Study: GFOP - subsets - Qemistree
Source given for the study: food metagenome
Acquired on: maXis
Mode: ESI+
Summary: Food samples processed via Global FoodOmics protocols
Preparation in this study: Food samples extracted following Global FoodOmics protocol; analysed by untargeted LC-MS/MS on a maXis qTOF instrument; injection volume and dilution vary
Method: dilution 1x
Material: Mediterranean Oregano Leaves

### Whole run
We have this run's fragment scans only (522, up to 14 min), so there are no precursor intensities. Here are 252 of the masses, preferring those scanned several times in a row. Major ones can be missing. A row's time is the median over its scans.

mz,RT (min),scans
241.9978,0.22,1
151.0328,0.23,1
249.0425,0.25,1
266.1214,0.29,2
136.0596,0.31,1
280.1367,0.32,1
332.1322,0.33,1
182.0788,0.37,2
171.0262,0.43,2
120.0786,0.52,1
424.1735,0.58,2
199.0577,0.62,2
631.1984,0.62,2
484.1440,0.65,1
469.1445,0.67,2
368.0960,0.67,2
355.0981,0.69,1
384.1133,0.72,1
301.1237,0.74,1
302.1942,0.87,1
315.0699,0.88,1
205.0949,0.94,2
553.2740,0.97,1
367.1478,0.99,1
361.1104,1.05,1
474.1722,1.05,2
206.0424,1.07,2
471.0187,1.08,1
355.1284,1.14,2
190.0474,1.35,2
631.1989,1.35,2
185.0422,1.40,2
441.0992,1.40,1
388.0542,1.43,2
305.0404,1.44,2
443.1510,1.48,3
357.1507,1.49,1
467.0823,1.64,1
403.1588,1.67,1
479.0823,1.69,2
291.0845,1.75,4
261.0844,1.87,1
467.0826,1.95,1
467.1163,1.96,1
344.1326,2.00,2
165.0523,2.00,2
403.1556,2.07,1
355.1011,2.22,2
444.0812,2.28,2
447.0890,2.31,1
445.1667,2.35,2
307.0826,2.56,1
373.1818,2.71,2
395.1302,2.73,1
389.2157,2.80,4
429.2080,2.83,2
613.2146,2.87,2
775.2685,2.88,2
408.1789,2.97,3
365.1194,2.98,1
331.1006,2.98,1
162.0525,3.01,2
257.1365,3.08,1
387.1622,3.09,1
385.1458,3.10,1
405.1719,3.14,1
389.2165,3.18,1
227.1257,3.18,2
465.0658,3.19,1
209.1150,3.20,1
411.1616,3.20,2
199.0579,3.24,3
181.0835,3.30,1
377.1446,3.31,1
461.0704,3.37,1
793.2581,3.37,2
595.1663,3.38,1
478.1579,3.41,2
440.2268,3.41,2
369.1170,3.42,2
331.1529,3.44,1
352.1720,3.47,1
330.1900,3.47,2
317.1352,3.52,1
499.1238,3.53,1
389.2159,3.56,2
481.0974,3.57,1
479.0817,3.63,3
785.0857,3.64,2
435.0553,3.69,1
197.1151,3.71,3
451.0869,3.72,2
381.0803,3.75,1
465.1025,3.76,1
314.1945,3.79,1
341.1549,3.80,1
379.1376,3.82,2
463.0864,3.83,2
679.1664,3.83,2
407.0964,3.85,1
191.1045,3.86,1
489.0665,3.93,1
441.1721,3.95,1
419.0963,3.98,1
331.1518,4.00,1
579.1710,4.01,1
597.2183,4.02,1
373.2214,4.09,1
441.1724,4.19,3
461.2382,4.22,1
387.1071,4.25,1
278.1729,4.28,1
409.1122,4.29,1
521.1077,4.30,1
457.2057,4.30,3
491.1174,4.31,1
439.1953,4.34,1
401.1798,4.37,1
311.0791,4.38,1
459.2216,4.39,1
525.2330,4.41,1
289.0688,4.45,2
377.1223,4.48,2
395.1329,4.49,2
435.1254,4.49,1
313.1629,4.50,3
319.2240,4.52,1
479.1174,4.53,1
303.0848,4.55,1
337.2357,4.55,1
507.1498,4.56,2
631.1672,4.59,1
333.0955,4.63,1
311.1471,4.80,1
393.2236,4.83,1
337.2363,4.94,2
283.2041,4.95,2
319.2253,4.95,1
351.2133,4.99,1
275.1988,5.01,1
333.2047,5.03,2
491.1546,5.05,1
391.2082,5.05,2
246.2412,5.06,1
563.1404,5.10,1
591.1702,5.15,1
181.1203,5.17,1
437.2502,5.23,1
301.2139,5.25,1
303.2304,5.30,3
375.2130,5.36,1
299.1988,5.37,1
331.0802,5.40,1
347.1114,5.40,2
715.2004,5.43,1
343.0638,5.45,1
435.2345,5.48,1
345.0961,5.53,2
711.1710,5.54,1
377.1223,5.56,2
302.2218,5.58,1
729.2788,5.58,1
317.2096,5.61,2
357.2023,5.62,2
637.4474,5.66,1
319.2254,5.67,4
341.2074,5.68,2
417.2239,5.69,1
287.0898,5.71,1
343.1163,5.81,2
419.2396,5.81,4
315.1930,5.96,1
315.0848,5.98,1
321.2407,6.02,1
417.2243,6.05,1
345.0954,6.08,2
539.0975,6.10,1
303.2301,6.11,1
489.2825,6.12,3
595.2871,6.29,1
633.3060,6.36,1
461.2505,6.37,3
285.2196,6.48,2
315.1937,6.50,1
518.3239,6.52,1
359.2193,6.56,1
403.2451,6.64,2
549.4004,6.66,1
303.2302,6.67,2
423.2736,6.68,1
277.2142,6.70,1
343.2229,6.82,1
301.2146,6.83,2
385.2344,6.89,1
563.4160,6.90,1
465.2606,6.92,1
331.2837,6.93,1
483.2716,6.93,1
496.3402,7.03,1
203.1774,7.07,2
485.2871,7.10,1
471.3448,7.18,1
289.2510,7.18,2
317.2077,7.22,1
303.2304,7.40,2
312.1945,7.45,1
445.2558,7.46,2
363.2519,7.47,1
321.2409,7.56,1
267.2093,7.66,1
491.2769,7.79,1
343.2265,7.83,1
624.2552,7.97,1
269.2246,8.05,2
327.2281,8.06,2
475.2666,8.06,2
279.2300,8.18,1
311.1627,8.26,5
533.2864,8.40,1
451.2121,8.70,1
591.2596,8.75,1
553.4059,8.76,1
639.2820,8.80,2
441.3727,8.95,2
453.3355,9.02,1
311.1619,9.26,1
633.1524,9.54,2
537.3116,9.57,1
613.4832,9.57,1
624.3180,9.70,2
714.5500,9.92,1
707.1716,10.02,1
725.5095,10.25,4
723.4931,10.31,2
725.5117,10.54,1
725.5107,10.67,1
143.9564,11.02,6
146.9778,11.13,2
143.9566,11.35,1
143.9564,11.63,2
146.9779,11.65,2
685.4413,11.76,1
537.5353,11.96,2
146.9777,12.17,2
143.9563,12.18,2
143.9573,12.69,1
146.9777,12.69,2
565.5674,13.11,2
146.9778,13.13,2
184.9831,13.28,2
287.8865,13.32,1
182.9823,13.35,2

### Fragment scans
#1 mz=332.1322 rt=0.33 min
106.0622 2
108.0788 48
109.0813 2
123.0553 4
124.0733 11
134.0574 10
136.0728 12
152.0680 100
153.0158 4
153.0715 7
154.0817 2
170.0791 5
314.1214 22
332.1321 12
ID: [M+H]+ of C14H21NO8; a weak lead is Pyridoxine + O-Hex, Cc1ncc(COC2OC(CO)C(O)C(O)C2O)c(CO)c1O or something close to it. Likely class: Pyridines and derivatives.
Fragment ions: 108.0788 = C7H10N+; 124.0733 = C7H10NO+; 134.0574 = C8H8NO+; 136.0728 = C8H10NO+; 152.0680 = C8H10NO2+; 153.0158 = C7H5O4+; 170.0791 = C8H12NO3+; 314.1214 = C14H20NO7+ loss of H2O; 332.1321 = precursor
Candidates for C14H21NO8 [M+H]+, with the chance of each: Pyridoxine + O-Hex, Cc1ncc(COC2OC(CO)C(O)C(O)C2O)c(CO)c1O, p=0.24; Cc1ncc(COCC2OC(O)C(O)C(O)C2O)c(CO)c1O, p=0.06; Cc1ncc(COC2(CO)OC(CO)C(O)C2O)c(CO)c1O, p=0.04; something else, p=0.66

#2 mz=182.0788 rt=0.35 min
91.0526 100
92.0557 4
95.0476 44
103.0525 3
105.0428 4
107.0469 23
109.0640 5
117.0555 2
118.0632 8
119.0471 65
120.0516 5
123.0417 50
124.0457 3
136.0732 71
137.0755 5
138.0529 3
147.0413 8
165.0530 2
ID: C9H11NO3, seen as [M+H]+; assigned to Tyrosine, NC(Cc1ccc(O)cc1)C(=O)O.
Fragment ions: 91.0526 = C7H7+ benzyl/tropylium; 95.0476 = C6H7O+ loss of C3H5NO2; 107.0469 = C7H7O+ hydroxybenzyl; 109.0640 = C7H9O+ loss of C2H3NO2; 118.0632 = C8H8N+ loss of CH2O2 + H2O; 119.0471 = C8H7O+ loss of CH5NO2; 123.0417 = C7H7O2+ loss of C2H5NO; 136.0732 = C8H10NO+ tyrosine immonium; 147.0413 = C9H7O2+ loss of H2O + NH3
Candidates for C9H11NO3 [M+H]+, with the chance of each: Tyrosine, NC(Cc1ccc(O)cc1)C(=O)O, p=0.91; something else, p=0.09

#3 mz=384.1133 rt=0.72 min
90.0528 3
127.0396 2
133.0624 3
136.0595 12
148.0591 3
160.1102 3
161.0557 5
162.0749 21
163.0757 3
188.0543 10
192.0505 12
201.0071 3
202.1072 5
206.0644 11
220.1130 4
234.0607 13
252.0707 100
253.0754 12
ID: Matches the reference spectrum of S-N6-succinyladenosine. Formula C14H17N5O8, ion [M+H]+, structure O=C(O)CC(Nc1ncnc2c1ncn2C1OC(CO)C(O)C1O)C(=O)O. (Nucleosides, nucleotides, and analogues > Purine nucleosides).
Fragment ions: 192.0505 = C7H6N5O2+; 252.0707 = C9H10N5O4+

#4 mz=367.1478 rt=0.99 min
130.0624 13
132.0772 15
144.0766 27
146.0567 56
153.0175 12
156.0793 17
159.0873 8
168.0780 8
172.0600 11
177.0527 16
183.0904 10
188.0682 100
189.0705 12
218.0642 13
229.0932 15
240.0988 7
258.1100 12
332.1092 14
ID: Level 3: C17H22N2O7 | [M+H]+ | 1-beta-D-Glucopyranosyl-L-tryptophan or isomer | NC(Cc1cn(C2OC(CO)C(O)C(O)C2O)c2ccccc12)C(=O)O. Compound class: Nucleoside and nucleotide analogues.
Fragment ions: 130.0624 = C9H8N+; 146.0567 = C9H8NO+; 156.0793 = C11H10N+; 168.0780 = C12H10N+; 172.0600 = C7H10NO4+; 183.0904 = C12H11N2+; 188.0682 = C11H10NO2+; 218.0642 = C8H12NO6+; 229.0932 = C13H13N2O2+; 240.0988 = C15H14NO2+; 258.1100 = C15H16NO3+; 332.1092 = C17H18NO6+ loss of H2O + NH3

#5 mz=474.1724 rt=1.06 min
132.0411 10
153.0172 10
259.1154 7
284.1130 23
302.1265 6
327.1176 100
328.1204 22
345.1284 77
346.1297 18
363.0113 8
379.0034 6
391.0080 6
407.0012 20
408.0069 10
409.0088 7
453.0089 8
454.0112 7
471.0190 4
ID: [M+H]+ of C20H23N7O7; best candidate, uncertain: Folinic acid, Nc1nc(=O)c2c([nH]1)NCC(CNc1ccc(C(=O)NC(CCC(=O)O)C(=O)O)cc1)N2C=O.
Fragment ions: 153.0172 = C7H5O4+
Candidates for C20H23N7O7 [M+H]+, with the chance of each: Folinic acid, Nc1nc(=O)c2c([nH]1)NCC(CNc1ccc(C(=O)NC(CCC(=O)O)C(=O)O)cc1)N2C=O, p=0.58; 10-Formyltetrahydrofolate, Nc1nc2c(c(=O)[nH]1)NC(CN(C=O)c1ccc(C(=O)NC(CCC(=O)O)C(=O)O)cc1)CN2, p=0.17; something else, p=0.25

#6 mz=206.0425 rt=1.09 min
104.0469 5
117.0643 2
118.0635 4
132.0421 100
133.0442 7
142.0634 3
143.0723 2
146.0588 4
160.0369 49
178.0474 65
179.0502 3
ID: Likely xanthurenic acid, O=C(O)c1cc(O)c2cccc(O)c2n1 (C10H7NO4, [M+H]+). Likely class: Quinolines and derivatives.
Fragment ions: 104.0469 = C7H6N+; 118.0635 = C8H8N+ loss of C2O4; 132.0421 = C8H6NO+ loss of C2H2O3; 160.0369 = C9H6NO2+ loss of CH2O2; 178.0474 = C9H8NO3+ loss of CO
Candidates for C10H7NO4 [M+H]+, with the chance of each: xanthurenic acid, O=C(O)c1cc(O)c2cccc(O)c2n1, p=0.75; something else, p=0.25

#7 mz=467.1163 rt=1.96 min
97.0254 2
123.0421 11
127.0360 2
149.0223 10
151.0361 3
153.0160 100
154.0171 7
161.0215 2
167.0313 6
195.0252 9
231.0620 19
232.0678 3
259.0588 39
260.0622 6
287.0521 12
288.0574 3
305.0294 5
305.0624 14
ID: Taxifolin 7-glucoside, O=C1c2c(O)cc(OC3OC(CO)C(O)C(O)C3O)cc2OC(c2ccc(O)c(O)c2)C1O or a close isomer (C21H22O12, [M+H]+). Likely class: Flavonoids.
Fragment ions: 123.0421 = C7H7O2+; 149.0223 = C8H5O3+; 153.0160 = C7H5O4+; 167.0313 = C8H7O4+; 195.0252 = C9H7O5+; 231.0620 = C13H11O4+; 259.0588 = C14H11O5+; 287.0521 = C15H11O6+; 305.0624 = C15H13O7+
Candidates for C21H22O12 [M+H]+, with the chance of each: Taxifolin 7-glucoside, O=C1c2c(O)cc(OC3OC(CO)C(O)C(O)C3O)cc2OC(c2ccc(O)c(O)c2)C1O, p=0.09; Taxifolin-3-glucoside, O=C1c2c(O)cc(O)cc2OC(c2ccc(O)c(O)c2)C1OC1OC(CO)C(O)C(O)C1O, p=0.05; O=C1c2c(O)cc(O)cc2OC(c2ccc(O)c(OC3OC(CO)C(O)C(O)C3O)c2)C1O, p=0.04; something else, p=0.82

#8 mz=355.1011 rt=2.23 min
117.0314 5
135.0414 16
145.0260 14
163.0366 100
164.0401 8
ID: Putatively Chlorogenic Acid (C16H18O9, [M+H]+): O=C(C=Cc1ccc(O)c(O)c1)OC1CC(O)(C(=O)O)CC(O)C1O The spectrum does not separate it from Cryptochlorogenic acid (O=C(C=Cc1ccc(O)c(O)c1)OC1C(O)CC(O)(C(=O)O)CC1O).
Fragment ions: 117.0314 = C8H5O+; 135.0414 = C8H7O2+; 145.0260 = C9H5O2+; 163.0366 = C9H7O3+

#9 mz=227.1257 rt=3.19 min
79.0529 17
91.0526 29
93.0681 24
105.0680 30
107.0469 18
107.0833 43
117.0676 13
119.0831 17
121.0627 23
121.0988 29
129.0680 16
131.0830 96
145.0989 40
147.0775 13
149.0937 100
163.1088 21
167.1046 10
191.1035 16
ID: Putatively 12-hydroxyjasmonic acid (C12H18O4, [M+H]+): O=C(O)CC1CCC(=O)C1CC=CCCO.
Fragment ions: 79.0529 = C6H7+; 91.0526 = C7H7+; 93.0681 = C7H9+; 105.0680 = C8H9+; 107.0469 = C7H7O+; 107.0833 = C8H11+; 117.0676 = C9H9+; 119.0831 = C9H11+; 121.0627 = C8H9O+; 121.0988 = C9H13+; 129.0680 = C10H9+; 131.0830 = C10H11+; 145.0989 = C11H13+; 147.0775 = C10H11O+; 149.0937 = C10H13O+ loss of C2H6O3; 163.1088 = C11H15O+ loss of CH2O2 + H2O; 167.1046 = C10H15O2+ loss of C2H4O2; 191.1035 = C12H15O2+ loss of 2 H2O

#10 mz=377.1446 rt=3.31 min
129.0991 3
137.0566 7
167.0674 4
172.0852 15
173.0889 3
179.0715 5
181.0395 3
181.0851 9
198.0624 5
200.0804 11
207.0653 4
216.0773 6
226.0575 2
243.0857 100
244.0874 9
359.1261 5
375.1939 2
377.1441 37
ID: C17H20N4O6, seen as [M+H]+; assigned to Riboflavin, Cc1cc2nc3c(=O)[nH]c(=O)nc-3n(CC(O)C(O)C(O)CO)c2cc1C. Likely class: Pteridines and derivatives.
Fragment ions: 167.0674 = C9H11O3+; 172.0852 = C10H10N3+; 181.0851 = C10H13O3+; 198.0624 = C11H8N3O+; 200.0804 = C11H10N3O+; 216.0773 = C16H10N+; 377.1441 = precursor
Candidates for C17H20N4O6 [M+H]+, with the chance of each: Riboflavin, Cc1cc2nc3c(=O)[nH]c(=O)nc-3n(CC(O)C(O)C(O)CO)c2cc1C, p=0.93; something else, p=0.07

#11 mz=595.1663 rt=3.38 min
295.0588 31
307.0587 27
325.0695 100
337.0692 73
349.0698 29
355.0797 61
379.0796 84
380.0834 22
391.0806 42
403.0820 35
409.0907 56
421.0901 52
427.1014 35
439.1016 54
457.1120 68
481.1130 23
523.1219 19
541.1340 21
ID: Putatively Vicenin 2 (C27H30O15, [M+H]+): O=c1cc(-c2ccc(O)cc2)oc2c(C3OC(CO)C(O)C(O)C3O)c(O)c(C3OC(CO)C(O)C(O)C3O)c(O)c12 Alternative with the same formula: 5,7-dihydroxy-3-(4-hydroxyphenyl)-6,8-bis[3,4,5-trihydroxy-6-(hydroxymethyl)oxan-2-yl]chromen-4-one (O=c1c(-c2ccc(O)cc2)coc2c(C3OC(CO)C(O)C(O)C3O)c(O)c(C3OC(CO)C(O)C(O)C3O)c(O)c12).
Fragment ions: 295.0588 = C17H11O5+; 307.0587 = C18H11O5+; 349.0698 = C13H17O11+; 379.0796 = C14H19O12+; 391.0806 = C15H19O12+; 403.0820 = C16H19O12+; 409.0907 = C15H21O13+; 421.0901 = C16H21O13+; 439.1016 = C16H23O14+; 481.1130 = C18H25O15+; 523.1219 = C27H23O11+

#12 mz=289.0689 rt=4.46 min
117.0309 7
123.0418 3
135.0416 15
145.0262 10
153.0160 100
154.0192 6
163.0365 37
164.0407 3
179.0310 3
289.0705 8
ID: Putatively Eriodictyol (C15H12O6, [M+H]+): O=C1CC(c2ccc(O)c(O)c2)Oc2cc(O)cc(O)c21 Alternative with the same formula: O=C1c2cc(O)cc(O)c2OCC1c1ccc(O)c(O)c1.
Fragment ions: 117.0309 = C8H5O+; 123.0418 = C7H7O2+; 135.0416 = C8H7O2+; 145.0262 = C9H5O2+; 153.0160 = C7H5O4+; 163.0365 = C9H7O3+; 179.0310 = C9H7O4+; 289.0705 = precursor

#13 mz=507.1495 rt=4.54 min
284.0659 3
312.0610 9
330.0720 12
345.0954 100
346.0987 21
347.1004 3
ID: [M+H]+ of C24H26O12; a weak lead is COc1cc(-c2cc(=O)c3c(O)c(OC)c(OC)cc3o2)ccc1OC1OC(CO)C(O)C(O)C1O or something close to it. Likely class: Flavonoids.
Fragment ions: 345.0954 = C18H17O7+

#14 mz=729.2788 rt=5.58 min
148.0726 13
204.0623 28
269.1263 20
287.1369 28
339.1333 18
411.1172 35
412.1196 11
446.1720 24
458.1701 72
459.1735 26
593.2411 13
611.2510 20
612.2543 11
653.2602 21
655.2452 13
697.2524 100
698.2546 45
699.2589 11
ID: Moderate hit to Sao-PxB, C=CC1=C(C)C(=Cc2[nH]c(C3c4[nH]c(Cc5[nH]c(C=O)c(C)c5CCOC(=O)CC(=O)O)c(C)c4C(=O)C3C(=O)OC)c(CCC(=O)O)c2C)NC1=O; C38H40N4O11 as [M+H]+. The formula is firmer than the structure.
Fragment ions: 204.0623 = C11H10NO3+; 269.1263 = C16H17N2O2+

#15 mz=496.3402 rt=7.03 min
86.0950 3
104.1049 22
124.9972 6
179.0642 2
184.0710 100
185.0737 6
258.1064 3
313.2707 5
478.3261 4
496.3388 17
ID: Lipid: LPC 16:0 (C24H50NO7P, [M+H]+).
Fragment ions: 104.1049 = C5H14NO+; 124.9972 = C2H6O4P+; 184.0710 = C5H15NO4P+; 313.2707 = C19H37O3+; 478.3261 = C24H49NO6P+ loss of H2O; 496.3388 = precursor

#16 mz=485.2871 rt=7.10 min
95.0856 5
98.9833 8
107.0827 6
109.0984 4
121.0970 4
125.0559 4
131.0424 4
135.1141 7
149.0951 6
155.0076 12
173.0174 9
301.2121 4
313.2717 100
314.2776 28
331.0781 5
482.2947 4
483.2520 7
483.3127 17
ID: Probably LPG 16:0, C22H45O9P, as [M+H]+.
Fragment ions: 95.0856 = C7H11+; 98.9833 = H4O4P+; 107.0827 = C8H11+; 109.0984 = C8H13+; 135.1141 = C10H15+; 149.0951 = C10H13O+; 155.0076 = C3H8O5P+; 173.0174 = C3H10O6P+; 313.2717 = C19H37O3+

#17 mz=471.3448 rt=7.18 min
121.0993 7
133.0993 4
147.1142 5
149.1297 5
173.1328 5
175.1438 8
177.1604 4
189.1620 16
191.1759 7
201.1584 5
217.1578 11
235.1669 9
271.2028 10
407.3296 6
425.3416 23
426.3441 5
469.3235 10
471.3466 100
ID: Likely enoxolone, CC1(C(=O)O)CCC2(C)CCC3(C)C(=CC(=O)C4C5(C)CCC(O)C(C)(C)C5CCC43C)C2C1 (C30H46O4, [M+H]+). Likely class: Prenol lipids.
Fragment ions: 121.0993 = C9H13+; 133.0993 = C10H13+; 147.1142 = C11H15+; 149.1297 = C11H17+; 177.1604 = C13H21+; 189.1620 = C14H21+; 191.1759 = C14H23+; 217.1578 = C15H21O+; 235.1669 = C15H23O2+; 271.2028 = C19H27O+; 407.3296 = C29H43O+ loss of CH2O2 + H2O; 471.3466 = precursor
Candidates for C30H46O4 [M+H]+, with the chance of each: enoxolone, CC1(C(=O)O)CCC2(C)CCC3(C)C(=CC(=O)C4C5(C)CCC(O)C(C)(C)C5CCC43C)C2C1, p=0.84; something else, p=0.16

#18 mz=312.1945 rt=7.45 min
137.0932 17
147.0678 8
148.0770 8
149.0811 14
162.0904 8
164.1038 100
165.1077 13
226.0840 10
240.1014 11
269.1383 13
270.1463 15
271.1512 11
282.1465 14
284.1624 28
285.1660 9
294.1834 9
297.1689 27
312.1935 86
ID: [M+H]+ of C20H25NO2; a weak lead is CC1=CC(=O)C(C(C)C)=CC1=Nc1cc(C(C)C)c(O)cc1C or something close to it.
Fragment ions: 137.0932 = C9H13O+; 162.0904 = C10H12NO+; 164.1038 = C10H14NO+; 226.0840 = C14H12NO2+ loss of C6H14; 240.1014 = C15H14NO2+ loss of C5H12; 270.1463 = C17H20NO2+ loss of C3H6; 282.1465 = C18H20NO2+ loss of C2H6; 284.1624 = C18H22NO2+ loss of C2H4; 294.1834 = C20H24NO+ loss of H2O; 312.1935 = precursor
Candidates for C20H25NO2 [M+H]+, with the chance of each: CC1=CC(=O)C(C(C)C)=CC1=Nc1cc(C(C)C)c(O)cc1C, p=0.41; something else, p=0.59

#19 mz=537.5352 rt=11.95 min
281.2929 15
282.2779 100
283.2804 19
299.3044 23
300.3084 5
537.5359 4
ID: [M+H]+ of C34H68N2O2; a weak lead is N-[2-(hexadecanoylamino)ethyl]hexadecanamide, CCCCCCCCCCCCCCCC(=O)NCCNC(=O)CCCCCCCCCCCCCCC or something close to it. Likely class: Fatty Acyls.
Fragment ions: 281.2929 = C18H37N2+; 282.2779 = C18H36NO+; 299.3044 = C18H39N2O+

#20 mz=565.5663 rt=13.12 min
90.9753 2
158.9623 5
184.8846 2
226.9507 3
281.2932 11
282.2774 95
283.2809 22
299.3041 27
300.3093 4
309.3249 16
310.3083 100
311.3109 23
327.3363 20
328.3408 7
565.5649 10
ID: [M+H]+ of C36H72N2O2; a weak lead is N-[2-(hexadecanoylamino)ethyl]octadecanamide, CCCCCCCCCCCCCCCCCC(=O)NCCNC(=O)CCCCCCCCCCCCCCC or something close to it. This scan alone may not settle the call.
Fragment ions: 281.2932 = C18H37N2+; 282.2774 = C18H36NO+; 299.3041 = C18H39N2O+; 309.3249 = C20H41N2+; 310.3083 = C20H40NO+; 327.3363 = C20H43N2O+; 565.5649 = precursor

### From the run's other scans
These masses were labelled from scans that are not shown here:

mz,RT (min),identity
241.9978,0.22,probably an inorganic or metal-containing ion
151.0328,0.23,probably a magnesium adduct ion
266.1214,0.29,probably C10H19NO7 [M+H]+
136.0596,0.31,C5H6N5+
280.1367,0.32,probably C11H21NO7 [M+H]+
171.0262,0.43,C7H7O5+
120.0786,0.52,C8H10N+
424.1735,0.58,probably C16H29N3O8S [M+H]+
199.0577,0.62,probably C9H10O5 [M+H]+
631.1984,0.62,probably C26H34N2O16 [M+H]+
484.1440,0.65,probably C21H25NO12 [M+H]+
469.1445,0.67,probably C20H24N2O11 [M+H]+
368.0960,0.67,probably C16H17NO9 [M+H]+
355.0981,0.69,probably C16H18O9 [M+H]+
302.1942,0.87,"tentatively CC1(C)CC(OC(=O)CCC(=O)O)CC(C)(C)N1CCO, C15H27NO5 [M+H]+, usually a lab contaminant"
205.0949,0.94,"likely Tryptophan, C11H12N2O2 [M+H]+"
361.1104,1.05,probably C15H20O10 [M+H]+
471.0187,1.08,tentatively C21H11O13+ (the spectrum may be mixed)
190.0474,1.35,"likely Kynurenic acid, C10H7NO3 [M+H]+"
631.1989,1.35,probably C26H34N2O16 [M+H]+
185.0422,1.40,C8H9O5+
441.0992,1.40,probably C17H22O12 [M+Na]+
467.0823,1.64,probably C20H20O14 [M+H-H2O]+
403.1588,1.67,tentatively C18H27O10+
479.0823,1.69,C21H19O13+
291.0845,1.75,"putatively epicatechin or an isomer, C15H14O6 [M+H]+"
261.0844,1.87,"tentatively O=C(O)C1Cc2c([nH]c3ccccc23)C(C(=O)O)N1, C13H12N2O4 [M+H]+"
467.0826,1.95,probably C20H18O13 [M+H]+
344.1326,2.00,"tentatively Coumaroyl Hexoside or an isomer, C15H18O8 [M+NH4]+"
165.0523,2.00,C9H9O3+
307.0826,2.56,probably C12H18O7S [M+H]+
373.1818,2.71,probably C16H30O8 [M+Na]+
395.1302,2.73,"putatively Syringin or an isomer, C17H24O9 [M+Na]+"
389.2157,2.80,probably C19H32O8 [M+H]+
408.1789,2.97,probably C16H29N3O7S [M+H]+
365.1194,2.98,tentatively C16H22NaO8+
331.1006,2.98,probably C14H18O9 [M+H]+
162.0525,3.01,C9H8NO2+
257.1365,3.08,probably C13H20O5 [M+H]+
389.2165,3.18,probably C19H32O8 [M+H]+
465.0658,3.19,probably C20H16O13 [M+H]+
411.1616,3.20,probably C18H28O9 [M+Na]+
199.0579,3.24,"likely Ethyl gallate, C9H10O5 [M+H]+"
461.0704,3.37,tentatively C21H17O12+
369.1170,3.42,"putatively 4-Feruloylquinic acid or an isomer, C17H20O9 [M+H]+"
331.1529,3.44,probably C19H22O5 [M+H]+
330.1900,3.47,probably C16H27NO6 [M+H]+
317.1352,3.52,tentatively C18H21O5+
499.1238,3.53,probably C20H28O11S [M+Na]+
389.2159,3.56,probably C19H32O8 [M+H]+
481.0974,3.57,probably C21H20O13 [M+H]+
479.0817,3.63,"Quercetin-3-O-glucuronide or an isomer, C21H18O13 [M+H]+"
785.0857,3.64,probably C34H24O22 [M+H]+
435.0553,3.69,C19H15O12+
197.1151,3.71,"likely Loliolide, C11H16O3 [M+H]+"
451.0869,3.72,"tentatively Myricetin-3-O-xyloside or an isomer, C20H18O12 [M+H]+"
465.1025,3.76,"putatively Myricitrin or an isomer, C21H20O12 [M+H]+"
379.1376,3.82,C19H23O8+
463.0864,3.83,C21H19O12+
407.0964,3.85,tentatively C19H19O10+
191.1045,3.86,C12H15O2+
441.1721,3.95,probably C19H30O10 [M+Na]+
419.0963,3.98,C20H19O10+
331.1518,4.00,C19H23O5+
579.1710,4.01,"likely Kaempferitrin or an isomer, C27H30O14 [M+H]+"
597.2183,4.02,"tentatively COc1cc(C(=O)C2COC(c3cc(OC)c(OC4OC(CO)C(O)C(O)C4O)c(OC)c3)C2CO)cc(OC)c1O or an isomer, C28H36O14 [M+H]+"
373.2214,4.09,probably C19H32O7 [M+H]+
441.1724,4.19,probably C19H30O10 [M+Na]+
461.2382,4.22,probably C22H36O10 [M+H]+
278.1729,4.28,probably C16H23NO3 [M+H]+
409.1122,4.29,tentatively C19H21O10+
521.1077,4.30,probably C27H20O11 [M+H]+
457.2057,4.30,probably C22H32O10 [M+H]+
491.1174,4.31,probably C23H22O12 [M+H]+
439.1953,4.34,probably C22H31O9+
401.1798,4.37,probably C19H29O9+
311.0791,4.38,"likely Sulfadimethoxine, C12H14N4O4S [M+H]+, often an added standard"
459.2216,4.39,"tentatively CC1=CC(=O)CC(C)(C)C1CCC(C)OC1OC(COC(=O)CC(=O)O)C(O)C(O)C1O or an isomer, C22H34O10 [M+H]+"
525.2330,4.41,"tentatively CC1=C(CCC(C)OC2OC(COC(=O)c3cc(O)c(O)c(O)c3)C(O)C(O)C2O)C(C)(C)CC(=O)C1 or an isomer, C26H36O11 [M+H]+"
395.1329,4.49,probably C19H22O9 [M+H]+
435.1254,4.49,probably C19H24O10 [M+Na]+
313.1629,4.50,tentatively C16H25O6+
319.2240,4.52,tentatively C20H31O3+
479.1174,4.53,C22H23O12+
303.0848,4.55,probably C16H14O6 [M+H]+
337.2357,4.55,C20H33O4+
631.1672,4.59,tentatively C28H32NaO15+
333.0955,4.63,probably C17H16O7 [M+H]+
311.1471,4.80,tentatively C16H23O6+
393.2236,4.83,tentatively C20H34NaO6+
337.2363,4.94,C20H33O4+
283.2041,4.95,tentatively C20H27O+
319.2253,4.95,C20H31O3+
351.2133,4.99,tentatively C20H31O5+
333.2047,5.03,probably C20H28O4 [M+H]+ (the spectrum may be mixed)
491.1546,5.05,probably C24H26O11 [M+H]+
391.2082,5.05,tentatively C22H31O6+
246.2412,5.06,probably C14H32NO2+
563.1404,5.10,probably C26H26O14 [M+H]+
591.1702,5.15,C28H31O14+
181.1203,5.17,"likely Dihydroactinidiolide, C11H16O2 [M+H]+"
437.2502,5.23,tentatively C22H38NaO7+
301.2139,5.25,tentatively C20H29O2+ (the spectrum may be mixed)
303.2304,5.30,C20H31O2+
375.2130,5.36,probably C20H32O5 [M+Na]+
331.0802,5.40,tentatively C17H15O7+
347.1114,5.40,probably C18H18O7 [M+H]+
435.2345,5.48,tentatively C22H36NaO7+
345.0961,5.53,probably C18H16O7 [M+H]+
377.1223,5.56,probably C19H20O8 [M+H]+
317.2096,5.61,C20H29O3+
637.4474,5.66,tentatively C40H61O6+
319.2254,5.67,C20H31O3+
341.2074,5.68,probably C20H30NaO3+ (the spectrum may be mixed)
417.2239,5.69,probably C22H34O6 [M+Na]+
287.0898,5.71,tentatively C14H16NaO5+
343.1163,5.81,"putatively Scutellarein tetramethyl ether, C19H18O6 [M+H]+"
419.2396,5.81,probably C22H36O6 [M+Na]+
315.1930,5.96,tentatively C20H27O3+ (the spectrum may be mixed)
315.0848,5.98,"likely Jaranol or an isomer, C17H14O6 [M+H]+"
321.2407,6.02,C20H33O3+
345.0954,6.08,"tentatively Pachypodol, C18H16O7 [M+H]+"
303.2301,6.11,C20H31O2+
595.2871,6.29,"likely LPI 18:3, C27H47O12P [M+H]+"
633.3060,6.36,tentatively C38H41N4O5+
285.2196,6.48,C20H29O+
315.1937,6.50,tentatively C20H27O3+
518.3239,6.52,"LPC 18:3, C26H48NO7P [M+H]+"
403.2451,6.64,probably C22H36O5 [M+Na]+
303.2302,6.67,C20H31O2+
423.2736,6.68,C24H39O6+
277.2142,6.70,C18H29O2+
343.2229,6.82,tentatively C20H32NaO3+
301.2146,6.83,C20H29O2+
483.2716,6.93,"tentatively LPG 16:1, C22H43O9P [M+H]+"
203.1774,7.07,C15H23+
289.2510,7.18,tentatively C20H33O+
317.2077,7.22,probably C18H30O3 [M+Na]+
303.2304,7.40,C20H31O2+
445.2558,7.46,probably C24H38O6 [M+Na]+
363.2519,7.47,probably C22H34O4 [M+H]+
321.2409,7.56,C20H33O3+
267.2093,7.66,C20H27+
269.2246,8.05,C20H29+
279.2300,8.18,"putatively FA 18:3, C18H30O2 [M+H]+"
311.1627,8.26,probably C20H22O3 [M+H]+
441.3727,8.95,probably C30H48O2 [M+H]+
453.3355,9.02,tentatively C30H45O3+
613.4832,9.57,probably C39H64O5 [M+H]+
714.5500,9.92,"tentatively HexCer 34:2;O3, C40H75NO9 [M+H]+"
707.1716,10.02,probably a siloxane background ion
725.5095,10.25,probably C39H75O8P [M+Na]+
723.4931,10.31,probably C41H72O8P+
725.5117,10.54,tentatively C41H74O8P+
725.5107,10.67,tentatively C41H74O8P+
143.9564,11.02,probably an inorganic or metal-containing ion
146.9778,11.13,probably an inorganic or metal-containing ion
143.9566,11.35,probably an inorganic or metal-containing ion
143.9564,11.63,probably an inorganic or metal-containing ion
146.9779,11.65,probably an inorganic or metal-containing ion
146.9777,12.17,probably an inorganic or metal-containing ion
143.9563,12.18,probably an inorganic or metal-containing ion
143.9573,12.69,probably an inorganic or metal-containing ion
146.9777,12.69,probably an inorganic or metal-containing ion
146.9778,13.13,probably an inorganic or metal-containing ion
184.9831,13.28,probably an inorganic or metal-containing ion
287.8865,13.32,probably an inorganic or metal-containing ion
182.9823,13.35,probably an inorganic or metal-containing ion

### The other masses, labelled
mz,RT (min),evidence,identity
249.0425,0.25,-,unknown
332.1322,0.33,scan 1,"tentatively Pyridoxine + O-Hex or an isomer, C14H21NO8 [M+H]+"
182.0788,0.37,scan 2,"Tyrosine, C9H11NO3 [M+H]+"
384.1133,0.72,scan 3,"putatively S-N6-succinyladenosine, C14H17N5O8 [M+H]+"
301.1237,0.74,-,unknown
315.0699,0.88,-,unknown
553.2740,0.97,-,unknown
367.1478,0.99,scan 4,"tentatively 1-beta-D-Glucopyranosyl-L-tryptophan or an isomer, C17H22N2O7 [M+H]+"
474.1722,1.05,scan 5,"tentatively Folinic acid, C20H23N7O7 [M+H]+"
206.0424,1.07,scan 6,"likely xanthurenic acid, C10H7NO4 [M+H]+"
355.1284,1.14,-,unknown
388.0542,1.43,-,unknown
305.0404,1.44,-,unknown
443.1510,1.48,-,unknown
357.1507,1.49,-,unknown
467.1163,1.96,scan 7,"Taxifolin 7-glucoside or an isomer, C21H22O12 [M+H]+"
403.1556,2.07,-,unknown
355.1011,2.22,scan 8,"putatively Chlorogenic Acid or an isomer, C16H18O9 [M+H]+"
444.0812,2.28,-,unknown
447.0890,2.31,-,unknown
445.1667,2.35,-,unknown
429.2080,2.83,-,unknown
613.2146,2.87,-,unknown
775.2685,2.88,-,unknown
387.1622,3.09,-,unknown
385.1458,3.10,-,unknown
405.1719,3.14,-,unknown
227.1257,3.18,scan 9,"putatively 12-hydroxyjasmonic acid, C12H18O4 [M+H]+"
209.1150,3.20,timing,probably [M+H-H2O]+ of the molecule that gives 227.1257 (putatively 12-hydroxyjasmonic acid)
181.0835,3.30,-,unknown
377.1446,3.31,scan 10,"Riboflavin, C17H20N4O6 [M+H]+"
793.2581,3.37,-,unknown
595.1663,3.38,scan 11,"putatively Vicenin 2 or an isomer, C27H30O15 [M+H]+"
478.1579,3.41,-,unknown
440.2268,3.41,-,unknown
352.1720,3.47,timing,probably [M+Na]+ of the molecule that gives 330.1900 (C16H27NO6)
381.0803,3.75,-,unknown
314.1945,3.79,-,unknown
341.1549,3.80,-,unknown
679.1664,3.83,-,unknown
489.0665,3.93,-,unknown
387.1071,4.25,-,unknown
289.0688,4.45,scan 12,"putatively Eriodictyol or an isomer, C15H12O6 [M+H]+"
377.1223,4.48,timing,probably [M+H-H2O]+ of the molecule that gives 395.1329 (C19H22O9)
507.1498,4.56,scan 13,"tentatively COc1cc(-c2cc(=O)c3c(O)c(OC)c(OC)cc3o2)ccc1OC1OC(CO)C(O)C(O)C1O or an isomer, C24H26O12 [M+H]+"
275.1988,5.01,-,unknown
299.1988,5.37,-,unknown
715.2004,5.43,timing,probably [2M+Na]+ of the molecule that gives 347.1114 (C18H18O7)
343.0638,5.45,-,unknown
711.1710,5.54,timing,probably [2M+Na]+ of the molecule that gives 345.0961 (C18H16O7)
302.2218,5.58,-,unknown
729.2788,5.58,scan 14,"tentatively Sao-PxB or an isomer, C38H40N4O11 [M+H]+"
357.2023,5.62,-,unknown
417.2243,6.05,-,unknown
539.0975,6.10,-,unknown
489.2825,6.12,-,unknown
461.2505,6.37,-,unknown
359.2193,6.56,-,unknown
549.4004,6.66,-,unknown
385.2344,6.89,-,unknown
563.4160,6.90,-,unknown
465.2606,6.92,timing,probably [M+H-H2O]+ of the molecule that gives 483.2716 (tentatively LPG 16:1)
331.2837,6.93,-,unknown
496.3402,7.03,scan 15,"LPC 16:0, C24H50NO7P [M+H]+"
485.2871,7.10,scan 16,"likely LPG 16:0, C22H45O9P [M+H]+"
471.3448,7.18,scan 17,"likely enoxolone, C30H46O4 [M+H]+"
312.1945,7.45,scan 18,"tentatively CC1=CC(=O)C(C(C)C)=CC1=Nc1cc(C(C)C)c(O)cc1C or an isomer, C20H25NO2 [M+H]+"
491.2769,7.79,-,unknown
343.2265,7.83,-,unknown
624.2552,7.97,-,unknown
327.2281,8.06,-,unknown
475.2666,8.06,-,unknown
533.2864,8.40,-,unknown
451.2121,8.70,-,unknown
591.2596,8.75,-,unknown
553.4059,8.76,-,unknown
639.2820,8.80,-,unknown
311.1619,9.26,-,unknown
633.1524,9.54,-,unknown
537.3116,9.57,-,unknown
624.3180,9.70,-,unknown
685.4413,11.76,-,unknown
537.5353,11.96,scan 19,"tentatively N-[2-(hexadecanoylamino)ethyl]hexadecanamide or an isomer, C34H68N2O2 [M+H]+, usually a lab contaminant"
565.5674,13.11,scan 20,"tentatively N-[2-(hexadecanoylamino)ethyl]octadecanamide or an isomer, C36H72N2O2 [M+H]+, usually a lab contaminant"

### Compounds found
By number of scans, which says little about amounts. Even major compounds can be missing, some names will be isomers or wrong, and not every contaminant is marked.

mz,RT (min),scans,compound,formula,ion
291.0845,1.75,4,putatively epicatechin or an isomer,C15H14O6,[M+H]+
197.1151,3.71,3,likely Loliolide,C11H16O3,[M+H]+
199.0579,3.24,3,likely Ethyl gallate,C9H10O5,[M+H]+
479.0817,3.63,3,Quercetin-3-O-glucuronide or an isomer,C21H18O13,[M+H]+
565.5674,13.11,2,"tentatively N-[2-(hexadecanoylamino)ethyl]octadecanamide or an isomer, usually a lab contaminant",C36H72N2O2,[M+H]+
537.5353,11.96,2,"tentatively N-[2-(hexadecanoylamino)ethyl]hexadecanamide or an isomer, usually a lab contaminant",C34H68N2O2,[M+H]+
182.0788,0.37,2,Tyrosine,C9H11NO3,[M+H]+
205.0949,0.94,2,likely Tryptophan,C11H12N2O2,[M+H]+
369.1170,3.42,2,putatively 4-Feruloylquinic acid or an isomer,C17H20O9,[M+H]+
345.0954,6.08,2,tentatively Pachypodol,C18H16O7,[M+H]+
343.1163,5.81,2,putatively Scutellarein tetramethyl ether,C19H18O6,[M+H]+
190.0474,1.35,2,likely Kynurenic acid,C10H7NO3,[M+H]+
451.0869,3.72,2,tentatively Myricetin-3-O-xyloside or an isomer,C20H18O12,[M+H]+
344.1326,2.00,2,tentatively Coumaroyl Hexoside or an isomer,C15H18O8,[M+NH4]+
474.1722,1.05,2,tentatively Folinic acid,C20H23N7O7,[M+H]+
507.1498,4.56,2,tentatively COc1cc(-c2cc(=O)c3c(O)c(OC)c(OC)cc3o2)ccc1OC1OC(CO)C(O)C(O)C1O or an isomer,C24H26O12,[M+H]+
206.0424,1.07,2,likely xanthurenic acid,C10H7NO4,[M+H]+
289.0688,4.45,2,putatively Eriodictyol or an isomer,C15H12O6,[M+H]+
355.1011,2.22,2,putatively Chlorogenic Acid or an isomer,C16H18O9,[M+H]+
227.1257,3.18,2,putatively 12-hydroxyjasmonic acid,C12H18O4,[M+H]+
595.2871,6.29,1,likely LPI 18:3,C27H47O12P,[M+H]+
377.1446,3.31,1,Riboflavin,C17H20N4O6,[M+H]+
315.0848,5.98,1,likely Jaranol or an isomer,C17H14O6,[M+H]+
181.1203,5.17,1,likely Dihydroactinidiolide,C11H16O2,[M+H]+
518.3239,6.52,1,LPC 18:3,C26H48NO7P,[M+H]+
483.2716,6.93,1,tentatively LPG 16:1,C22H43O9P,[M+H]+
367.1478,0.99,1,tentatively 1-beta-D-Glucopyranosyl-L-tryptophan or an isomer,C17H22N2O7,[M+H]+
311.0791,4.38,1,"likely Sulfadimethoxine, often an added standard",C12H14N4O4S,[M+H]+
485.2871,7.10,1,likely LPG 16:0,C22H45O9P,[M+H]+
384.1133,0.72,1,putatively S-N6-succinyladenosine,C14H17N5O8,[M+H]+
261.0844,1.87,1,tentatively O=C(O)C1Cc2c([nH]c3ccccc23)C(C(=O)O)N1,C13H12N2O4,[M+H]+
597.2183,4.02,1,tentatively COc1cc(C(=O)C2COC(c3cc(OC)c(OC4OC(CO)C(O)C(O)C4O)c(OC)c3)C2CO)cc(OC)c1O or an isomer,C28H36O14,[M+H]+
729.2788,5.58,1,tentatively Sao-PxB or an isomer,C38H40N4O11,[M+H]+
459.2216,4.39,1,tentatively CC1=CC(=O)CC(C)(C)C1CCC(C)OC1OC(COC(=O)CC(=O)O)C(O)C(O)C1O or an isomer,C22H34O10,[M+H]+
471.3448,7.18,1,likely enoxolone,C30H46O4,[M+H]+
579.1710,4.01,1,likely Kaempferitrin or an isomer,C27H30O14,[M+H]+
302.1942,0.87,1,"tentatively CC1(C)CC(OC(=O)CCC(=O)O)CC(C)(C)N1CCO, usually a lab contaminant",C15H27NO5,[M+H]+
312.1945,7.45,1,tentatively CC1=CC(=O)C(C(C)C)=CC1=Nc1cc(C(C)C)c(O)cc1C or an isomer,C20H25NO2,[M+H]+
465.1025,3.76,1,putatively Myricitrin or an isomer,C21H20O12,[M+H]+
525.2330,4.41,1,tentatively CC1=C(CCC(C)OC2OC(COC(=O)c3cc(O)c(O)c(O)c3)C(O)C(O)C2O)C(C)(C)CC(=O)C1 or an isomer,C26H36O11,[M+H]+
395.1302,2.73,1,putatively Syringin or an isomer,C17H24O9,[M+Na]+
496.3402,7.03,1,LPC 16:0,C24H50NO7P,[M+H]+
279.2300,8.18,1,putatively FA 18:3,C18H30O2,[M+H]+
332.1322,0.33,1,tentatively Pyridoxine + O-Hex or an isomer,C14H21NO8,[M+H]+
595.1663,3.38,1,putatively Vicenin 2 or an isomer,C27H30O15,[M+H]+
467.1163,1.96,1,Taxifolin 7-glucoside or an isomer,C21H22O12,[M+H]+
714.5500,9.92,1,tentatively HexCer 34:2;O3,C40H75NO9,[M+H]+